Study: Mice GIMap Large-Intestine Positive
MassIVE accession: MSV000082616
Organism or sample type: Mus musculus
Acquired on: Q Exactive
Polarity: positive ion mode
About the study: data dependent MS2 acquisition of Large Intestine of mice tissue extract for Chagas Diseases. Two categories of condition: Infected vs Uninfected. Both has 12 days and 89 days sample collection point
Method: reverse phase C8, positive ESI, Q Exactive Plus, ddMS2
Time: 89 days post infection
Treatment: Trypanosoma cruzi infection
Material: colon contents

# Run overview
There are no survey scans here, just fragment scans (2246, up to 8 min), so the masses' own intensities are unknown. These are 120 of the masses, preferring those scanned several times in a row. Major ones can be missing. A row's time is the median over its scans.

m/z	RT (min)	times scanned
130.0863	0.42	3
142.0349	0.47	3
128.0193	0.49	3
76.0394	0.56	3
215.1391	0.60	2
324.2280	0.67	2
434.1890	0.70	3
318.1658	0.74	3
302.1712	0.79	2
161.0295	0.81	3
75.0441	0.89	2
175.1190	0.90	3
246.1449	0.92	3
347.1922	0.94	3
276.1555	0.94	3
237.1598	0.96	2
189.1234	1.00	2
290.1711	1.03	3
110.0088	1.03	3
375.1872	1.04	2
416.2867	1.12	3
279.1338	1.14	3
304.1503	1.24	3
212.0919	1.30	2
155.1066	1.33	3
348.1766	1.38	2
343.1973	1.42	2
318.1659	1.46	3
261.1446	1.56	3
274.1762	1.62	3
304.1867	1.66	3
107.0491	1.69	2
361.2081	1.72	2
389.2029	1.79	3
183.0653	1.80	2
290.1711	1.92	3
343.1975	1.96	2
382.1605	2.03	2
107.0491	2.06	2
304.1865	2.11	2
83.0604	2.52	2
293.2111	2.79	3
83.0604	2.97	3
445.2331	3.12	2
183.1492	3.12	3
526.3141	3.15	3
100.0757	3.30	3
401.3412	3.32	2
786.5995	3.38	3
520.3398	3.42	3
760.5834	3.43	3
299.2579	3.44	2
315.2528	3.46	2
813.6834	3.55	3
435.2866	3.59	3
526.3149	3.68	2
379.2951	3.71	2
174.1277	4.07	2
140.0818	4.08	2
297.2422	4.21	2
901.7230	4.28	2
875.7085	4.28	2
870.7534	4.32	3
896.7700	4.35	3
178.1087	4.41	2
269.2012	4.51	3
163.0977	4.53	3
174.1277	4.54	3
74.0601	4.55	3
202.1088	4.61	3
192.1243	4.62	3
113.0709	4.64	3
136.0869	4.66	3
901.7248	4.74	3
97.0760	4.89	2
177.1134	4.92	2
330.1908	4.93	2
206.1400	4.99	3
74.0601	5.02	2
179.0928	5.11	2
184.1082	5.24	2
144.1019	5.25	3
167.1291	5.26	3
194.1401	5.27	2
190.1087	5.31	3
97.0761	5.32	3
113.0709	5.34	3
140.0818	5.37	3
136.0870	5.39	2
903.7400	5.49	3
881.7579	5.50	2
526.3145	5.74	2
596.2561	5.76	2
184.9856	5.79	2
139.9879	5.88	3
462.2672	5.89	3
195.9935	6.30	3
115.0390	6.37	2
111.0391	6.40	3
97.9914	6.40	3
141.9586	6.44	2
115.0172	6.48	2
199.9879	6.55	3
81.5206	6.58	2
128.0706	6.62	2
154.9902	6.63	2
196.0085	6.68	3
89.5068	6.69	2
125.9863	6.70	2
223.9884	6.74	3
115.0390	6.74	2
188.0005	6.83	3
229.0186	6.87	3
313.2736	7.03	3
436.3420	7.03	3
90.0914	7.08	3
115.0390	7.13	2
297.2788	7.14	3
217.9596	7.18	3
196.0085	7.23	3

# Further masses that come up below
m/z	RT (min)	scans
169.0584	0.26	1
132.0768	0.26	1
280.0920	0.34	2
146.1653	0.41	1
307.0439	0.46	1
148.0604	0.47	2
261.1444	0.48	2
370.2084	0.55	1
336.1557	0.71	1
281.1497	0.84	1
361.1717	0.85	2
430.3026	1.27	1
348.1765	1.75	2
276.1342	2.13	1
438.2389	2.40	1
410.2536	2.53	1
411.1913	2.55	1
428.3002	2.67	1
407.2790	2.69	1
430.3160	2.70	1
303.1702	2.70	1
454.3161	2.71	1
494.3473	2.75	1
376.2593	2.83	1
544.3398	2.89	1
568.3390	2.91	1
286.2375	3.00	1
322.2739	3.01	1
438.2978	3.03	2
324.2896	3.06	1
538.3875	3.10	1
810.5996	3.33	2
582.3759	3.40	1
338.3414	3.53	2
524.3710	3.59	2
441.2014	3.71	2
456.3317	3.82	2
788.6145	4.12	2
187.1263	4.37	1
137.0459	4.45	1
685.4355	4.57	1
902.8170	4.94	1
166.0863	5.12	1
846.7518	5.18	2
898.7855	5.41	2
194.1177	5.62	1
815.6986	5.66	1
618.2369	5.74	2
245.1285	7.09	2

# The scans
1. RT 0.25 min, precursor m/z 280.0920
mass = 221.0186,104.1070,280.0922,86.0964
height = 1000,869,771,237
Glycero-3-phosphocholine, C8H20NO6P, [M+Na]+, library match (level 2). SMILES [O-]P(=O)(OCC[N+](C)(C)C)OCC(O)CO. Compound class: Lipids and lipid-like molecules > Glycerophospholipids.
Peak assignments:
86.0964 C5H12N+
104.1070 C5H14NO+ choline
221.0186 C5H11NaO6P+ (loss of C3H9N)
280.0922 C8H20NNaO6P+ (precursor)

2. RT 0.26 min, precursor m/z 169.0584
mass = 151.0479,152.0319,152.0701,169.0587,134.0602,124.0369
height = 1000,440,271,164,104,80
Glutamine, NC(=O)CCC(N)C(=O)O; C5H10N2O3, [M+Na]+. No standard was run. (p = 0.92). Class: Carboxylic acids and derivatives.
Structure candidates for C5H10N2O3 [M+Na]+, most likely first:
Glutamine, NC(=O)CCC(N)C(=O)O 0.92
other 0.08
Peak assignments:
124.0369 C4H7NNaO2+ (loss of CH3NO)
151.0479 C5H8N2NaO2+ (loss of H2O)
152.0319 C5H7NNaO3+ (loss of NH3)
169.0587 C5H10N2NaO3+ (precursor)

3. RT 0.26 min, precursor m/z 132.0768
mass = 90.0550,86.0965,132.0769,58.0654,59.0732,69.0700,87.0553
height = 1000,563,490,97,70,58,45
Creatine, CN(CC(=O)O)C(=N)N; C4H9N3O2, [M+H]+. No standard was run. (p = 0.95). Class: Carboxylic acids and derivatives.
Structure candidates for C4H9N3O2 [M+H]+, most likely first:
Creatine, CN(CC(=O)O)C(=N)N 0.95
other 0.05
Peak assignments:
58.0654 C3H8N+ (loss of CH2N2O2)
87.0553 C3H7N2O+ (loss of CH3NO)
90.0550 C3H8NO2+ (loss of CH2N2)
132.0769 C4H10N3O2+ (precursor)

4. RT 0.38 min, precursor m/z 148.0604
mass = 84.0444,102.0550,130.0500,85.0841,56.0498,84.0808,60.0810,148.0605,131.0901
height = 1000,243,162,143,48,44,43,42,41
[M+H]+ of glutamic acid (C5H9NO4); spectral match. NC(CCC(=O)O)C(=O)O. Class: Carboxylic acids and derivatives.
Peak assignments:
56.0498 C3H6N+ (loss of C2H4O4)
84.0444 C4H6NO+ (loss of CH2O2 + H2O)
102.0550 C4H8NO2+ (loss of CH2O2)
130.0500 C5H8NO3+ (loss of H2O)
148.0605 C5H10NO4+ (precursor)

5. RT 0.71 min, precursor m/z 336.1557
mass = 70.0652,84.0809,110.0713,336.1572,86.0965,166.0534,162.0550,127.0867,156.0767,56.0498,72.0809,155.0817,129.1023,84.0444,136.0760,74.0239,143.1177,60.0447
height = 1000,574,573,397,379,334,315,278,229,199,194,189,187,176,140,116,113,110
Tentatively Gly-Pro-Tyr, NCC(=O)N1CCCC1C(=O)NC(Cc1ccc(O)cc1)C(=O)O or a related isomer (C16H21N3O5, [M+H]+). (p = 0.54).
Peak assignments:
56.0498 C3H6N+
60.0447 C2H6NO+
70.0652 C4H8N+
72.0809 C4H10N+
74.0239 C2H4NO2+
84.0444 C4H6NO+
84.0809 C5H10N+
86.0965 C5H12N+
110.0713 C5H8N3+
127.0867 C6H11N2O+
129.1023 C6H13N2O+
136.0760 C8H10NO+
143.1177 C7H15N2O+
155.0817 C7H11N2O2+
156.0767 C6H10N3O2+
162.0550 C9H8NO2+
166.0534 C11H6N2+•
336.1572 C16H22N3O5+ (precursor)

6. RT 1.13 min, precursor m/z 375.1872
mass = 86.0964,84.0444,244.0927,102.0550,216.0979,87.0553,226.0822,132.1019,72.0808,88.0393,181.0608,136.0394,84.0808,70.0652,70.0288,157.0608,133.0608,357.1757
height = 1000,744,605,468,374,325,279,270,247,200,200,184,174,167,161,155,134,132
Tentatively Asn-Glu-Ile, CCC(C)C(NC(=O)C(CCC(=O)O)NC(=O)C(N)CC(N)=O)C(=O)O or a related isomer (C15H26N4O7, [M+H]+). (p = 0.52). Class: Polypeptides.
Structure candidates for C15H26N4O7 [M+H]+, most likely first:
Asn-Glu-Ile, CCC(C)C(NC(=O)C(CCC(=O)O)NC(=O)C(N)CC(N)=O)C(=O)O 0.34
Asn-Glu-Leu, CC(C)CC(NC(=O)C(CCC(=O)O)NC(=O)C(N)CC(N)=O)C(=O)O 0.03
other 0.63
Peak assignments:
70.0288 C3H4NO+
70.0652 C4H8N+
72.0808 C4H10N+
84.0444 C4H6NO+
84.0808 C5H10N+
86.0964 C5H12N+
87.0553 C3H7N2O+
88.0393 C3H6NO2+
102.0550 C4H8NO2+
132.1019 C6H14NO2+
133.0608 C4H9N2O3+
136.0394 C7H6NO2+
157.0608 C6H9N2O3+
181.0608 C8H9N2O3+
216.0979 C8H14N3O4+
226.0822 C9H12N3O4+
244.0927 C9H14N3O5+
357.1757 C15H25N4O6+ (loss of H2O)

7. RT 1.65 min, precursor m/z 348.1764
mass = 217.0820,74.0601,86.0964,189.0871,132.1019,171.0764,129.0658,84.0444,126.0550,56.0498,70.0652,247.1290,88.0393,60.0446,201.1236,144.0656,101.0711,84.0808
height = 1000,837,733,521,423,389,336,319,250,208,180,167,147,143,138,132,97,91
Tentatively Thr-Asp-Ile, CCC(C)C(NC(=O)C(CC(=O)O)NC(=O)C(N)C(C)O)C(=O)O or a related isomer (C14H25N3O7, [M+H]+). (p = 0.52). Class: Polypeptides.
Structure candidates for C14H25N3O7 [M+H]+, most likely first:
Thr-Asp-Ile, CCC(C)C(NC(=O)C(CC(=O)O)NC(=O)C(N)C(C)O)C(=O)O 0.29
Thr-Asp-Leu, CC(C)CC(NC(=O)C(CC(=O)O)NC(=O)C(N)C(C)O)C(=O)O 0.10
other 0.61
Peak assignments:
56.0498 C3H6N+
60.0446 C2H6NO+
70.0652 C4H8N+
74.0601 C3H8NO+
84.0444 C4H6NO+
84.0808 C5H10N+
86.0964 C5H12N+
88.0393 C3H6NO2+
101.0711 C4H9N2O+
126.0550 C6H8NO2+
129.0658 C5H9N2O2+
132.1019 C6H14NO2+
144.0656 C6H10NO3+
171.0764 C7H11N2O3+
189.0871 C7H13N2O4+
201.1236 C9H17N2O3+
217.0820 C8H13N2O5+
247.1290 C10H19N2O5+

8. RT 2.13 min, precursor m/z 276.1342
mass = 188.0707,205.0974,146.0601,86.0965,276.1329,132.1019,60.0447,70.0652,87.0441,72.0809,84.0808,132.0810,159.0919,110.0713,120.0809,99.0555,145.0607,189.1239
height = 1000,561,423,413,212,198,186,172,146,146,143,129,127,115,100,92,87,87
Tentatively Alanyl-tryptophan, CC(N)C(=O)NC(Cc1c[nH]c2ccccc12)C(=O)O or a related isomer (C14H17N3O3, [M+H]+). (p = 0.52). Class: Carboxylic acids and derivatives.
Structure candidates for C14H17N3O3 [M+H]+, most likely first:
Alanyl-tryptophan, CC(N)C(=O)NC(Cc1c[nH]c2ccccc12)C(=O)O 0.41
other 0.59
Peak assignments:
60.0447 C2H6NO+
70.0652 C4H8N+
72.0809 C4H10N+
84.0808 C5H10N+
86.0965 C5H12N+
87.0441 C4H7O2+
99.0555 C4H7N2O+
110.0713 C5H8N3+
120.0809 C8H10N+
132.0810 C9H10N+
132.1019 C6H14NO2+
145.0607 C5H9N2O3+
146.0601 C9H8NO+
159.0919 C10H11N2+
188.0707 C11H10NO2+ (loss of C3H8N2O)
205.0974 C11H13N2O2+ (loss of C3H5NO)
276.1329 C14H18N3O3+ (precursor)

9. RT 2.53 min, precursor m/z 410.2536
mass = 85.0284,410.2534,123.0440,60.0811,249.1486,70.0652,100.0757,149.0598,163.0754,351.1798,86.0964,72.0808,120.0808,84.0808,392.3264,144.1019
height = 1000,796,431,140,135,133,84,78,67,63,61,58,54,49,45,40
CAR 15:4;O2, C22H35NO6, [M+H]+; acylcarnitine by its class-specific fragments. Only the carbons, unsaturation and extra oxygens of the chain are known.
Peak assignments:
60.0811 C3H10N+
70.0652 C4H8N+
72.0808 C4H10N+
84.0808 C5H10N+
85.0284 C4H5O2+
86.0964 C5H12N+
100.0757 C5H10NO+
120.0808 C8H10N+
123.0440 C7H7O2+
144.1019 C7H14NO2+
149.0598 C9H9O2+
163.0754 C10H11O2+
249.1486 C15H21O3+
351.1798 C19H27O6+ (loss of C3H9N)
410.2534 C22H36NO6+ (precursor)

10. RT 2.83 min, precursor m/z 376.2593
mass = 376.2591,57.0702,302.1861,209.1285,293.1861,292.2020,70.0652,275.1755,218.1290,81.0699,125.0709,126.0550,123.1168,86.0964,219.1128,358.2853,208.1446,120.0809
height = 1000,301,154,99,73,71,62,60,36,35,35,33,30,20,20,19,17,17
Likely CC(C)(C)C(=O)Nc1cc(NC(=O)C(C)(C)C)cc(NC(=O)C(C)(C)C)c1 (C21H33N3O3, [M+H]+). (p = 0.72). Class: Benzene and substituted derivatives.
Structure candidates for C21H33N3O3 [M+H]+, most likely first:
CC(C)(C)C(=O)Nc1cc(NC(=O)C(C)(C)C)cc(NC(=O)C(C)(C)C)c1 0.72
other 0.28
Peak assignments:
57.0702 C4H9+
70.0652 C4H8N+
81.0699 C6H9+
86.0964 C5H12N+
120.0809 C8H10N+
123.1168 C9H15+
125.0709 C6H9N2O+
126.0550 C6H8NO2+
208.1446 C11H18N3O+
209.1285 C11H17N2O2+
218.1290 C12H16N3O+
219.1128 C12H15N2O2+
275.1755 C16H23N2O2+
292.2020 C16H26N3O2+ (loss of C5H8O)
293.1861 C16H25N2O3+ (loss of C5H9N)
302.1861 C17H24N3O2+ (loss of C4H10O)
376.2591 C21H34N3O3+ (precursor)

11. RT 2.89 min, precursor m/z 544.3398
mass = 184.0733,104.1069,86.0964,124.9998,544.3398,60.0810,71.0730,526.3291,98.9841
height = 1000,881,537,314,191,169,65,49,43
[M+H]+ of LPC 20:4, C28H50NO7P (rule-based lipid annotation).
Peak assignments:
60.0810 C3H10N+
86.0964 C5H12N+
98.9841 H4O4P+
104.1069 C5H14NO+
124.9998 C2H6O4P+
184.0733 C5H15NO4P+
526.3291 C28H49NO6P+ (loss of H2O)
544.3398 C28H51NO7P+ (precursor)

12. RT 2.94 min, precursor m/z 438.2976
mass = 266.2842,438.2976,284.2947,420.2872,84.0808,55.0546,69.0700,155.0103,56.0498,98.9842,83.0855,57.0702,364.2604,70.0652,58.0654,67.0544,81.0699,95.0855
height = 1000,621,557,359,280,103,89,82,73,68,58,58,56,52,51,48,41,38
[M+H]+ of C21H44NO6P. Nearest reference: LPE O-16:1; the fit is partial. Belongs to ether lysophosphatidylethanolamine.
Peak assignments:
81.0699 C6H9+
83.0855 C6H11+
84.0808 C5H10N+
95.0855 C7H11+
98.9842 H4O4P+
155.0103 C3H8O5P+
266.2842 C18H36N+
284.2947 C18H38NO+
364.2604 C18H39NO4P+ (loss of C3H6O2)
420.2872 C21H43NO5P+ (loss of H2O)
438.2976 C21H45NO6P+ (precursor)

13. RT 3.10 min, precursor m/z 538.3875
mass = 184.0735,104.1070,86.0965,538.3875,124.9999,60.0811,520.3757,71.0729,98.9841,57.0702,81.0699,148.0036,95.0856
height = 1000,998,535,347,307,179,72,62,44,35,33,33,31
[M+H]+ of LPC 19:0, C27H56NO7P (rule-based lipid annotation). Branching and the place of the chain on the backbone are not determined.
Peak assignments:
60.0811 C3H10N+
86.0965 C5H12N+
98.9841 H4O4P+
104.1070 C5H14NO+
124.9999 C2H6O4P+
184.0735 C5H15NO4P+
520.3757 C27H55NO6P+ (loss of H2O)
538.3875 C27H57NO7P+ (precursor)

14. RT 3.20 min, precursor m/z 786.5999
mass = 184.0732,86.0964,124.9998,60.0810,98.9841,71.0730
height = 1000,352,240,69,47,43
Level 3: PC 36:2 | C44H84NO8P | [M+H]+.
Peak assignments:
60.0810 C3H10N+
86.0964 C5H12N+
98.9841 H4O4P+
124.9998 C2H6O4P+
184.0732 C5H15NO4P+

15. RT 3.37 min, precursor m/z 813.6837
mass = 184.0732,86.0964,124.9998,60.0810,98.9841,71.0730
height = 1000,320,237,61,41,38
SM 42:2;O2, C47H93N2O6P, [M+H]+; sphingomyelin by its class-specific fragments.
Peak assignments:
60.0810 C3H10N+
86.0964 C5H12N+
98.9841 H4O4P+
124.9998 C2H6O4P+
184.0732 C5H15NO4P+

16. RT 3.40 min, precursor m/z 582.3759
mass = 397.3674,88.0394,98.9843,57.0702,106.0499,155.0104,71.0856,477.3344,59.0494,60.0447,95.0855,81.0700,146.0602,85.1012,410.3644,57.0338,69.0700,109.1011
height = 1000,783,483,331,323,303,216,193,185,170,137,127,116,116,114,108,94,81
A weak lead: LPS 22:0, C28H56NO9P, [M+H]+. (p = 0.56).
Peak assignments:
57.0338 C3H5O+
57.0702 C4H9+
59.0494 C3H7O+
60.0447 C2H6NO+
69.0700 C5H9+
71.0856 C5H11+
81.0700 C6H9+
85.1012 C6H13+
88.0394 C3H6NO2+
95.0855 C7H11+
98.9843 H4O4P+
106.0499 C3H8NO3+
109.1011 C8H13+
146.0602 C9H8NO+
155.0104 C3H8O5P+
397.3674 C25H49O3+
410.3644 C25H48NO3+
477.3344 C25H50O6P+

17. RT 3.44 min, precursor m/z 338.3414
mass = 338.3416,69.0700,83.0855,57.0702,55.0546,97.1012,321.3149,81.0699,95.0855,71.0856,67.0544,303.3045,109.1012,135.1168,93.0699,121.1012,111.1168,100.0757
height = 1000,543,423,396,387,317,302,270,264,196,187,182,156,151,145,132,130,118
Lipid FA 22:1 amide (C22H43NO, [M+H]+), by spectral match. The chain is known only by its carbons and double bonds. Class: fatty acid amide.
Peak assignments:
55.0546 C4H7+
57.0702 C4H9+
67.0544 C5H7+
69.0700 C5H9+
71.0856 C5H11+
81.0699 C6H9+
83.0855 C6H11+
93.0699 C7H9+
95.0855 C7H11+
97.1012 C7H13+
100.0757 C5H10NO+
109.1012 C8H13+
111.1168 C8H15+
121.1012 C9H13+
135.1168 C10H15+
303.3045 C22H39+ (loss of H2O + NH3)
321.3149 C22H41O+ (loss of NH3)
338.3416 C22H44NO+ (precursor)

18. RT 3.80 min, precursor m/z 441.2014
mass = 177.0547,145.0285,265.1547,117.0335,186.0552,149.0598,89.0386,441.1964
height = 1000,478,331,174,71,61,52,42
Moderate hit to Diferuloyl putrescine, COc1cc(C=CC(=O)NCCCCNC(=O)C=Cc2ccc(O)c(OC)c2)ccc1O; C24H28N2O6 as [M+H]+. The formula is firmer than the structure. (Benzenoids / Phenols).
Peak assignments:
117.0335 C8H5O+
145.0285 C9H5O2+
149.0598 C9H9O2+
177.0547 C10H9O3+
265.1547 C14H21N2O3+

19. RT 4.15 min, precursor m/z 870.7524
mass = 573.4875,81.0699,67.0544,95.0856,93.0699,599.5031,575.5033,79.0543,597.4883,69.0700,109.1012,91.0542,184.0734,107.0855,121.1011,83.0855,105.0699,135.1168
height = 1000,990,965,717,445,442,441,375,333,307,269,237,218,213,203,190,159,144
triacylglycerol; TG 52:5; C55H96O6; [M+NH4]+. Sum composition; the individual chains are not resolved.
Peak assignments:
67.0544 C5H7+
69.0700 C5H9+
79.0543 C6H7+
81.0699 C6H9+
83.0855 C6H11+
91.0542 C7H7+
93.0699 C7H9+
95.0856 C7H11+
105.0699 C8H9+
107.0855 C8H11+
109.1012 C8H13+
121.1011 C9H13+
135.1168 C10H15+
573.4875 C37H65O4+
575.5033 C37H67O4+
597.4883 C39H65O4+
599.5031 C39H67O4+

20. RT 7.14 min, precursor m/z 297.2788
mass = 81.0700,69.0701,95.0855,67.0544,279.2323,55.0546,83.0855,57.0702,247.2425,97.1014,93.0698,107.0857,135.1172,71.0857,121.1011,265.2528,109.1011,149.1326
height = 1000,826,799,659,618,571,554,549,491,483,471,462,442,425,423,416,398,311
A weak lead: FA 18:1 methyl ester, C19H36O2, [M+H]+. (p = 0.64).
Peak assignments:
55.0546 C4H7+
57.0702 C4H9+
67.0544 C5H7+
69.0701 C5H9+
71.0857 C5H11+
81.0700 C6H9+
83.0855 C6H11+
93.0698 C7H9+
95.0855 C7H11+
97.1014 C7H13+
107.0857 C8H11+
109.1011 C8H13+
121.1011 C9H13+
135.1172 C10H15+
149.1326 C11H17+
247.2425 C18H31+
265.2528 C18H33O+ (loss of CH4O)

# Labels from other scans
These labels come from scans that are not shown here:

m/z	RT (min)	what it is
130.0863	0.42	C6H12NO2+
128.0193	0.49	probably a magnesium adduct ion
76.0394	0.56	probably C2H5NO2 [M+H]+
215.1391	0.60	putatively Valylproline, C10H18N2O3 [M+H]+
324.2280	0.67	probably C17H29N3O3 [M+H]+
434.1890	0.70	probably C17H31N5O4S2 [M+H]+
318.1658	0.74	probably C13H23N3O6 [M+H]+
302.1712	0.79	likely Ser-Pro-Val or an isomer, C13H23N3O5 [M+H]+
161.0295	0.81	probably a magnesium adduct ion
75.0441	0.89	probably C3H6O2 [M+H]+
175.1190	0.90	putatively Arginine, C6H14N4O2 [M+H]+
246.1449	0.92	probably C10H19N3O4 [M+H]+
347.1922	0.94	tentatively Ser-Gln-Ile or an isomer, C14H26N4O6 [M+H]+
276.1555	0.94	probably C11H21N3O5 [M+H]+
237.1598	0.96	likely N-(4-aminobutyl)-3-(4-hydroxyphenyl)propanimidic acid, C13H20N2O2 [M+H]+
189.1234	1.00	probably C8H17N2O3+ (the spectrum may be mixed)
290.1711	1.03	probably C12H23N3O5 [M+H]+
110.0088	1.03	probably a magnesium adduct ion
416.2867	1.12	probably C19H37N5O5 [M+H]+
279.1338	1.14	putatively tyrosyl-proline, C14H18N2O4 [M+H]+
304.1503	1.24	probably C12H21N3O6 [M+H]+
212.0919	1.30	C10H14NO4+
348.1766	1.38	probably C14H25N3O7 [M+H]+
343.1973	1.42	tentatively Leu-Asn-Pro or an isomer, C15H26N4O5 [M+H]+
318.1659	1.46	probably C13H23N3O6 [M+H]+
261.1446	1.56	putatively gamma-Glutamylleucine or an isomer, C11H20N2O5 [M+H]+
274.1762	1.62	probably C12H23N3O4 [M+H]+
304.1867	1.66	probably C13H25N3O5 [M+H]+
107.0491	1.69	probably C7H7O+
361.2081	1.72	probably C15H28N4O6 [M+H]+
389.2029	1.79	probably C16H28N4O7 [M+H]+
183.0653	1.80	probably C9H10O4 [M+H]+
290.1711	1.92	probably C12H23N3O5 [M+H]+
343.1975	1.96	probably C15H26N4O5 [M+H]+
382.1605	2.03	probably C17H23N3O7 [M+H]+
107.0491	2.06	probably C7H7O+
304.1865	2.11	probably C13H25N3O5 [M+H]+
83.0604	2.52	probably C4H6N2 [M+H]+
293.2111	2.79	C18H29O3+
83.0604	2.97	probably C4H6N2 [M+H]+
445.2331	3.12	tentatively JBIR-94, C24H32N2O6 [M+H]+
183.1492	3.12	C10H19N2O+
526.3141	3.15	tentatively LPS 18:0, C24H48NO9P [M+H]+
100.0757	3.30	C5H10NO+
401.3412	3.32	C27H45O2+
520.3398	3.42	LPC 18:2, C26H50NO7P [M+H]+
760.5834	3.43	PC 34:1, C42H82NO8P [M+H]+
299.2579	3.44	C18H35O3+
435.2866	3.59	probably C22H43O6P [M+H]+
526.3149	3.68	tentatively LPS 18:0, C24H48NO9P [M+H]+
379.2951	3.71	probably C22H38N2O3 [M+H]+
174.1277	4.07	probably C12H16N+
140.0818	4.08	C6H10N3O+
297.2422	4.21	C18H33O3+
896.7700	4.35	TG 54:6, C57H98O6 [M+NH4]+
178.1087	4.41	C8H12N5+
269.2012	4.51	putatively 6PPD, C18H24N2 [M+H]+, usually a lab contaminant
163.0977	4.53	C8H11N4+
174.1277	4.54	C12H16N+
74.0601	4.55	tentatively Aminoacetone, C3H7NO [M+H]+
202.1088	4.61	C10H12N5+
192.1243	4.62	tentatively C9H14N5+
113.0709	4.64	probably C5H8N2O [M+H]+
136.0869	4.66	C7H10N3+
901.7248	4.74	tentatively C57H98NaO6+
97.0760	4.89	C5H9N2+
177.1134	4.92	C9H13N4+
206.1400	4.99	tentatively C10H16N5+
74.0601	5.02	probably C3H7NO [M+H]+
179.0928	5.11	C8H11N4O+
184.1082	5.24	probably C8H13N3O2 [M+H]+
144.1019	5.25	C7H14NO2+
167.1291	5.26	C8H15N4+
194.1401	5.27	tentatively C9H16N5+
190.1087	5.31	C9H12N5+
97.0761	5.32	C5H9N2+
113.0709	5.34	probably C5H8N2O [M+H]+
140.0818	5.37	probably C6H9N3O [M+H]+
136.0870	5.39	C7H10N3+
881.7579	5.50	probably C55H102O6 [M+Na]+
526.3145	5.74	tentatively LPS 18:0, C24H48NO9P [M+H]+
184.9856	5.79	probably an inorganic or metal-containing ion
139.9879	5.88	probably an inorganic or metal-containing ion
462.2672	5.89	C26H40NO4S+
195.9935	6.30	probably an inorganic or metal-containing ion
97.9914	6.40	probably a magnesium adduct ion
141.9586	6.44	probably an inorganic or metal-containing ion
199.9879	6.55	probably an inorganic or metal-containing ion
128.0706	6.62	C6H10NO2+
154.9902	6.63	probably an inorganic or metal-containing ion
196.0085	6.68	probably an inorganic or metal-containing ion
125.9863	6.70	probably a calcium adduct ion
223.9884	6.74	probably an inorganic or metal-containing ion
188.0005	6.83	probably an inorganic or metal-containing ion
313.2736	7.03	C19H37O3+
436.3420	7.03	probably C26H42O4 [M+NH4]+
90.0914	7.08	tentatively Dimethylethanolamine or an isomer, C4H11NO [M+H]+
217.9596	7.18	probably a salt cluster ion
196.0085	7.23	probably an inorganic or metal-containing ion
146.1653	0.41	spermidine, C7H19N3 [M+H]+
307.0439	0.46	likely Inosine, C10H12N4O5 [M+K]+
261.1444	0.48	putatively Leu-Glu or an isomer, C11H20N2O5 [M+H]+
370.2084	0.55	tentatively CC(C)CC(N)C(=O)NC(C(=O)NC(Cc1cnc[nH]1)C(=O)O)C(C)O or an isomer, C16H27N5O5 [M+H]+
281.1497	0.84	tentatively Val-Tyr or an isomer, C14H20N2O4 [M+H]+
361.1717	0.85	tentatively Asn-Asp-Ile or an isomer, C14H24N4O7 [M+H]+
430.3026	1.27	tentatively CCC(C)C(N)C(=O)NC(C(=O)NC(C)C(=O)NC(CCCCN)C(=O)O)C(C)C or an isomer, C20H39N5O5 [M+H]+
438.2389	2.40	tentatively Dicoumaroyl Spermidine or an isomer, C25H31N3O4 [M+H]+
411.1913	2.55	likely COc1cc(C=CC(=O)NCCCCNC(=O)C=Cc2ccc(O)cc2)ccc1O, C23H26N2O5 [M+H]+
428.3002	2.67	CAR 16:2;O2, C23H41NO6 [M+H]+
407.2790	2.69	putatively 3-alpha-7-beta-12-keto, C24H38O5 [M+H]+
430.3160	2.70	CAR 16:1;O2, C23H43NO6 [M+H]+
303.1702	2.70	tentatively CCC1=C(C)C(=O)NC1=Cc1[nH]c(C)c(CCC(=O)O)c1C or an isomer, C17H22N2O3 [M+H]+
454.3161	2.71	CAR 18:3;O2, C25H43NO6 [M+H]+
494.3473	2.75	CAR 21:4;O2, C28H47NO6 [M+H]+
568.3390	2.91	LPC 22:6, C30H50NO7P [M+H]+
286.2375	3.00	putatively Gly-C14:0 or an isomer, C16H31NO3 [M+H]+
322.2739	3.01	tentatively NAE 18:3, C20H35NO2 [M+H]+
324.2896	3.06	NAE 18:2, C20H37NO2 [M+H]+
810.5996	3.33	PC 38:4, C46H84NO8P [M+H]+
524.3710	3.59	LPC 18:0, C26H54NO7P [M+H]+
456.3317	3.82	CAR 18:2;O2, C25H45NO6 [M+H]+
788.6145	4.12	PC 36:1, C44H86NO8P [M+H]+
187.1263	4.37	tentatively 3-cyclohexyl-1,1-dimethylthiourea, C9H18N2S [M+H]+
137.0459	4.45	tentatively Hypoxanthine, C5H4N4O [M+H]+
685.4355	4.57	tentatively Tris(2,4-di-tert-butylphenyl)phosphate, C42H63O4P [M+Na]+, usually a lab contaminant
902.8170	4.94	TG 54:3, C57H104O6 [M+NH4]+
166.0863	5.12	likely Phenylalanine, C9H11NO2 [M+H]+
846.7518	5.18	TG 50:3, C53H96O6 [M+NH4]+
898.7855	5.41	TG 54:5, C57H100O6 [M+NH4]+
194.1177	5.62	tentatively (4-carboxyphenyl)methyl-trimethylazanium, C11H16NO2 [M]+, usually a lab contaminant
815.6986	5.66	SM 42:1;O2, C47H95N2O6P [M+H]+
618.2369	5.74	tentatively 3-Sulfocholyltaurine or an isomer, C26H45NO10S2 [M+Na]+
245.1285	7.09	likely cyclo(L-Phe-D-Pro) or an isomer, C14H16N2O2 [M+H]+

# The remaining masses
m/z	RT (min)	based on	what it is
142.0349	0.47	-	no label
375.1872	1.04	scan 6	tentatively Asn-Glu-Ile or an isomer, C15H26N4O7 [M+H]+
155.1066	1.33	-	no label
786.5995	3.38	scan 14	PC 36:2, C44H84NO8P [M+H]+
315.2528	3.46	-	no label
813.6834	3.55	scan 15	SM 42:2;O2, C47H93N2O6P [M+H]+
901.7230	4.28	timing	probably [M+Na]+ of the molecule that gives 896.7700 (TG 54:6)
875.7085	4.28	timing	probably [M+Na]+ of the molecule that gives 870.7534 (TG 52:5)
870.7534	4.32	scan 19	TG 52:5, C55H96O6 [M+NH4]+
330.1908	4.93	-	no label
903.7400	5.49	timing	probably [M+Na]+ of the molecule that gives 898.7855 (TG 54:5)
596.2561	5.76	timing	probably [M+H]+ of the molecule that gives 618.2369 (tentatively 3-Sulfocholyltaurine or an isomer)
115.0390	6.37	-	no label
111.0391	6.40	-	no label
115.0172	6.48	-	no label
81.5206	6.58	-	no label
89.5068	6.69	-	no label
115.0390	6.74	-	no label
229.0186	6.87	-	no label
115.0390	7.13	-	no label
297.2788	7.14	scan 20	tentatively FA 18:1 methyl ester, C19H36O2 [M+H]+
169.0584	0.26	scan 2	Glutamine, C5H10N2O3 [M+Na]+
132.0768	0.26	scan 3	Creatine, C4H9N3O2 [M+H]+
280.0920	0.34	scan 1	putatively Glycero-3-phosphocholine, C8H20NO6P [M+Na]+
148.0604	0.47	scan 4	putatively glutamic acid, C5H9NO4 [M+H]+
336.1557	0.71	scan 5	tentatively Gly-Pro-Tyr or an isomer, C16H21N3O5 [M+H]+
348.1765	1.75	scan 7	tentatively Thr-Asp-Ile or an isomer, C14H25N3O7 [M+H]+
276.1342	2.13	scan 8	tentatively Alanyl-tryptophan or an isomer, C14H17N3O3 [M+H]+
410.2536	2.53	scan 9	CAR 15:4;O2, C22H35NO6 [M+H]+
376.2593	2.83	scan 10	likely CC(C)(C)C(=O)Nc1cc(NC(=O)C(C)(C)C)cc(NC(=O)C(C)(C)C)c1, C21H33N3O3 [M+H]+, usually a lab contaminant
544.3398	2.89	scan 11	LPC 20:4, C28H50NO7P [M+H]+
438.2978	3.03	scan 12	tentatively LPE O-16:1 or an isomer, C21H44NO6P [M+H]+
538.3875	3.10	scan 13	LPC 19:0, C27H56NO7P [M+H]+
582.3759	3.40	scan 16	tentatively LPS 22:0, C28H56NO9P [M+H]+
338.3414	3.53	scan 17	putatively FA 22:1 amide, C22H43NO [M+H]+, usually a lab contaminant
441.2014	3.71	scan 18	tentatively Diferuloyl putrescine or an isomer, C24H28N2O6 [M+H]+

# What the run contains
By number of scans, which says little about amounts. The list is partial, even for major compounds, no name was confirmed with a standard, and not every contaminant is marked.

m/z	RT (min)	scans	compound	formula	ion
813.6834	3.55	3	SM 42:2;O2	C47H93N2O6P	[M+H]+
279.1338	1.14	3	putatively tyrosyl-proline	C14H18N2O4	[M+H]+
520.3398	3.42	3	LPC 18:2	C26H50NO7P	[M+H]+
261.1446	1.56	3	putatively gamma-Glutamylleucine or an isomer	C11H20N2O5	[M+H]+
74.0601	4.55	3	tentatively Aminoacetone	C3H7NO	[M+H]+
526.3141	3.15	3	tentatively LPS 18:0	C24H48NO9P	[M+H]+
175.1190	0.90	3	putatively Arginine	C6H14N4O2	[M+H]+
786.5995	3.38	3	PC 36:2	C44H84NO8P	[M+H]+
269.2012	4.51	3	putatively 6PPD, usually a lab contaminant	C18H24N2	[M+H]+
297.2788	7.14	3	tentatively FA 18:1 methyl ester	C19H36O2	[M+H]+
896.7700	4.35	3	TG 54:6	C57H98O6	[M+NH4]+
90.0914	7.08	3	tentatively Dimethylethanolamine or an isomer	C4H11NO	[M+H]+
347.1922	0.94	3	tentatively Ser-Gln-Ile or an isomer	C14H26N4O6	[M+H]+
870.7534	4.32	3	TG 52:5	C55H96O6	[M+NH4]+
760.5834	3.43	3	PC 34:1	C42H82NO8P	[M+H]+
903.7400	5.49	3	TG 54:5	C57H100O6	probably [M+Na]+
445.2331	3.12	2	tentatively JBIR-94	C24H32N2O6	[M+H]+
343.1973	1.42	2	tentatively Leu-Asn-Pro or an isomer	C15H26N4O5	[M+H]+
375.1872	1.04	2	tentatively Asn-Glu-Ile or an isomer	C15H26N4O7	[M+H]+
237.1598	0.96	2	likely N-(4-aminobutyl)-3-(4-hydroxyphenyl)propanimidic acid	C13H20N2O2	[M+H]+
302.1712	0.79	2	likely Ser-Pro-Val or an isomer	C13H23N3O5	[M+H]+
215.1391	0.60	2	putatively Valylproline	C10H18N2O3	[M+H]+
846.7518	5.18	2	TG 50:3	C53H96O6	[M+NH4]+
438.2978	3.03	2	tentatively LPE O-16:1 or an isomer	C21H44NO6P	[M+H]+
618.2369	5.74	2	tentatively 3-Sulfocholyltaurine or an isomer	C26H45NO10S2	[M+Na]+
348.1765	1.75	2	tentatively Thr-Asp-Ile or an isomer	C14H25N3O7	[M+H]+
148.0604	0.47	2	putatively glutamic acid	C5H9NO4	[M+H]+
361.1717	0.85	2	tentatively Asn-Asp-Ile or an isomer	C14H24N4O7	[M+H]+
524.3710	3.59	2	LPC 18:0	C26H54NO7P	[M+H]+
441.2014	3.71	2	tentatively Diferuloyl putrescine or an isomer	C24H28N2O6	[M+H]+
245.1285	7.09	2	likely cyclo(L-Phe-D-Pro) or an isomer	C14H16N2O2	[M+H]+
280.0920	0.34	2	putatively Glycero-3-phosphocholine	C8H20NO6P	[M+Na]+
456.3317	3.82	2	CAR 18:2;O2	C25H45NO6	[M+H]+
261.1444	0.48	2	putatively Leu-Glu or an isomer	C11H20N2O5	[M+H]+
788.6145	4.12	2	PC 36:1	C44H86NO8P	[M+H]+
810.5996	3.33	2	PC 38:4	C46H84NO8P	[M+H]+
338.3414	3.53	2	putatively FA 22:1 amide, usually a lab contaminant	C22H43NO	[M+H]+
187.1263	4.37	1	tentatively 3-cyclohexyl-1,1-dimethylthiourea	C9H18N2S	[M+H]+
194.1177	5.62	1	tentatively (4-carboxyphenyl)methyl-trimethylazanium, usually a lab contaminant	C11H16NO2	[M]+
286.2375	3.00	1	putatively Gly-C14:0 or an isomer	C16H31NO3	[M+H]+
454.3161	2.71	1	CAR 18:3;O2	C25H43NO6	[M+H]+
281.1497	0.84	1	tentatively Val-Tyr or an isomer	C14H20N2O4	[M+H]+
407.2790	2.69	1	putatively 3-alpha-7-beta-12-keto	C24H38O5	[M+H]+
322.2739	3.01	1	tentatively NAE 18:3	C20H35NO2	[M+H]+
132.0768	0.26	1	Creatine	C4H9N3O2	[M+H]+
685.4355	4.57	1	tentatively Tris(2,4-di-tert-butylphenyl)phosphate, usually a lab contaminant	C42H63O4P	[M+Na]+
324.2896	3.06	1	NAE 18:2	C20H37NO2	[M+H]+
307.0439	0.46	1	likely Inosine	C10H12N4O5	[M+K]+
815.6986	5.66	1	SM 42:1;O2	C47H95N2O6P	[M+H]+
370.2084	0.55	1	tentatively CC(C)CC(N)C(=O)NC(C(=O)NC(Cc1cnc[nH]1)C(=O)O)C(C)O or an isomer	C16H27N5O5	[M+H]+
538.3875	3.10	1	LPC 19:0	C27H56NO7P	[M+H]+
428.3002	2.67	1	CAR 16:2;O2	C23H41NO6	[M+H]+
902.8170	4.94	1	TG 54:3	C57H104O6	[M+NH4]+
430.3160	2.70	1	CAR 16:1;O2	C23H43NO6	[M+H]+
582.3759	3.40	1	tentatively LPS 22:0	C28H56NO9P	[M+H]+
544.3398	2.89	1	LPC 20:4	C28H50NO7P	[M+H]+
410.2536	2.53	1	CAR 15:4;O2	C22H35NO6	[M+H]+
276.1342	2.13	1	tentatively Alanyl-tryptophan or an isomer	C14H17N3O3	[M+H]+
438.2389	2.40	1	tentatively Dicoumaroyl Spermidine or an isomer	C25H31N3O4	[M+H]+
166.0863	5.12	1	likely Phenylalanine	C9H11NO2	[M+H]+
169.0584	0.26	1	Glutamine	C5H10N2O3	[M+Na]+
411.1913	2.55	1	likely COc1cc(C=CC(=O)NCCCCNC(=O)C=Cc2ccc(O)cc2)ccc1O	C23H26N2O5	[M+H]+
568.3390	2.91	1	LPC 22:6	C30H50NO7P	[M+H]+
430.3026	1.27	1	tentatively CCC(C)C(N)C(=O)NC(C(=O)NC(C)C(=O)NC(CCCCN)C(=O)O)C(C)C or an isomer	C20H39N5O5	[M+H]+
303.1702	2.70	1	tentatively CCC1=C(C)C(=O)NC1=Cc1[nH]c(C)c(CCC(=O)O)c1C or an isomer	C17H22N2O3	[M+H]+
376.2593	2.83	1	likely CC(C)(C)C(=O)Nc1cc(NC(=O)C(C)(C)C)cc(NC(=O)C(C)(C)C)c1, usually a lab contaminant	C21H33N3O3	[M+H]+
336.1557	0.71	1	tentatively Gly-Pro-Tyr or an isomer	C16H21N3O5	[M+H]+
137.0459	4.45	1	tentatively Hypoxanthine	C5H4N4O	[M+H]+
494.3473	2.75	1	CAR 21:4;O2	C28H47NO6	[M+H]+
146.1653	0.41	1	spermidine	C7H19N3	[M+H]+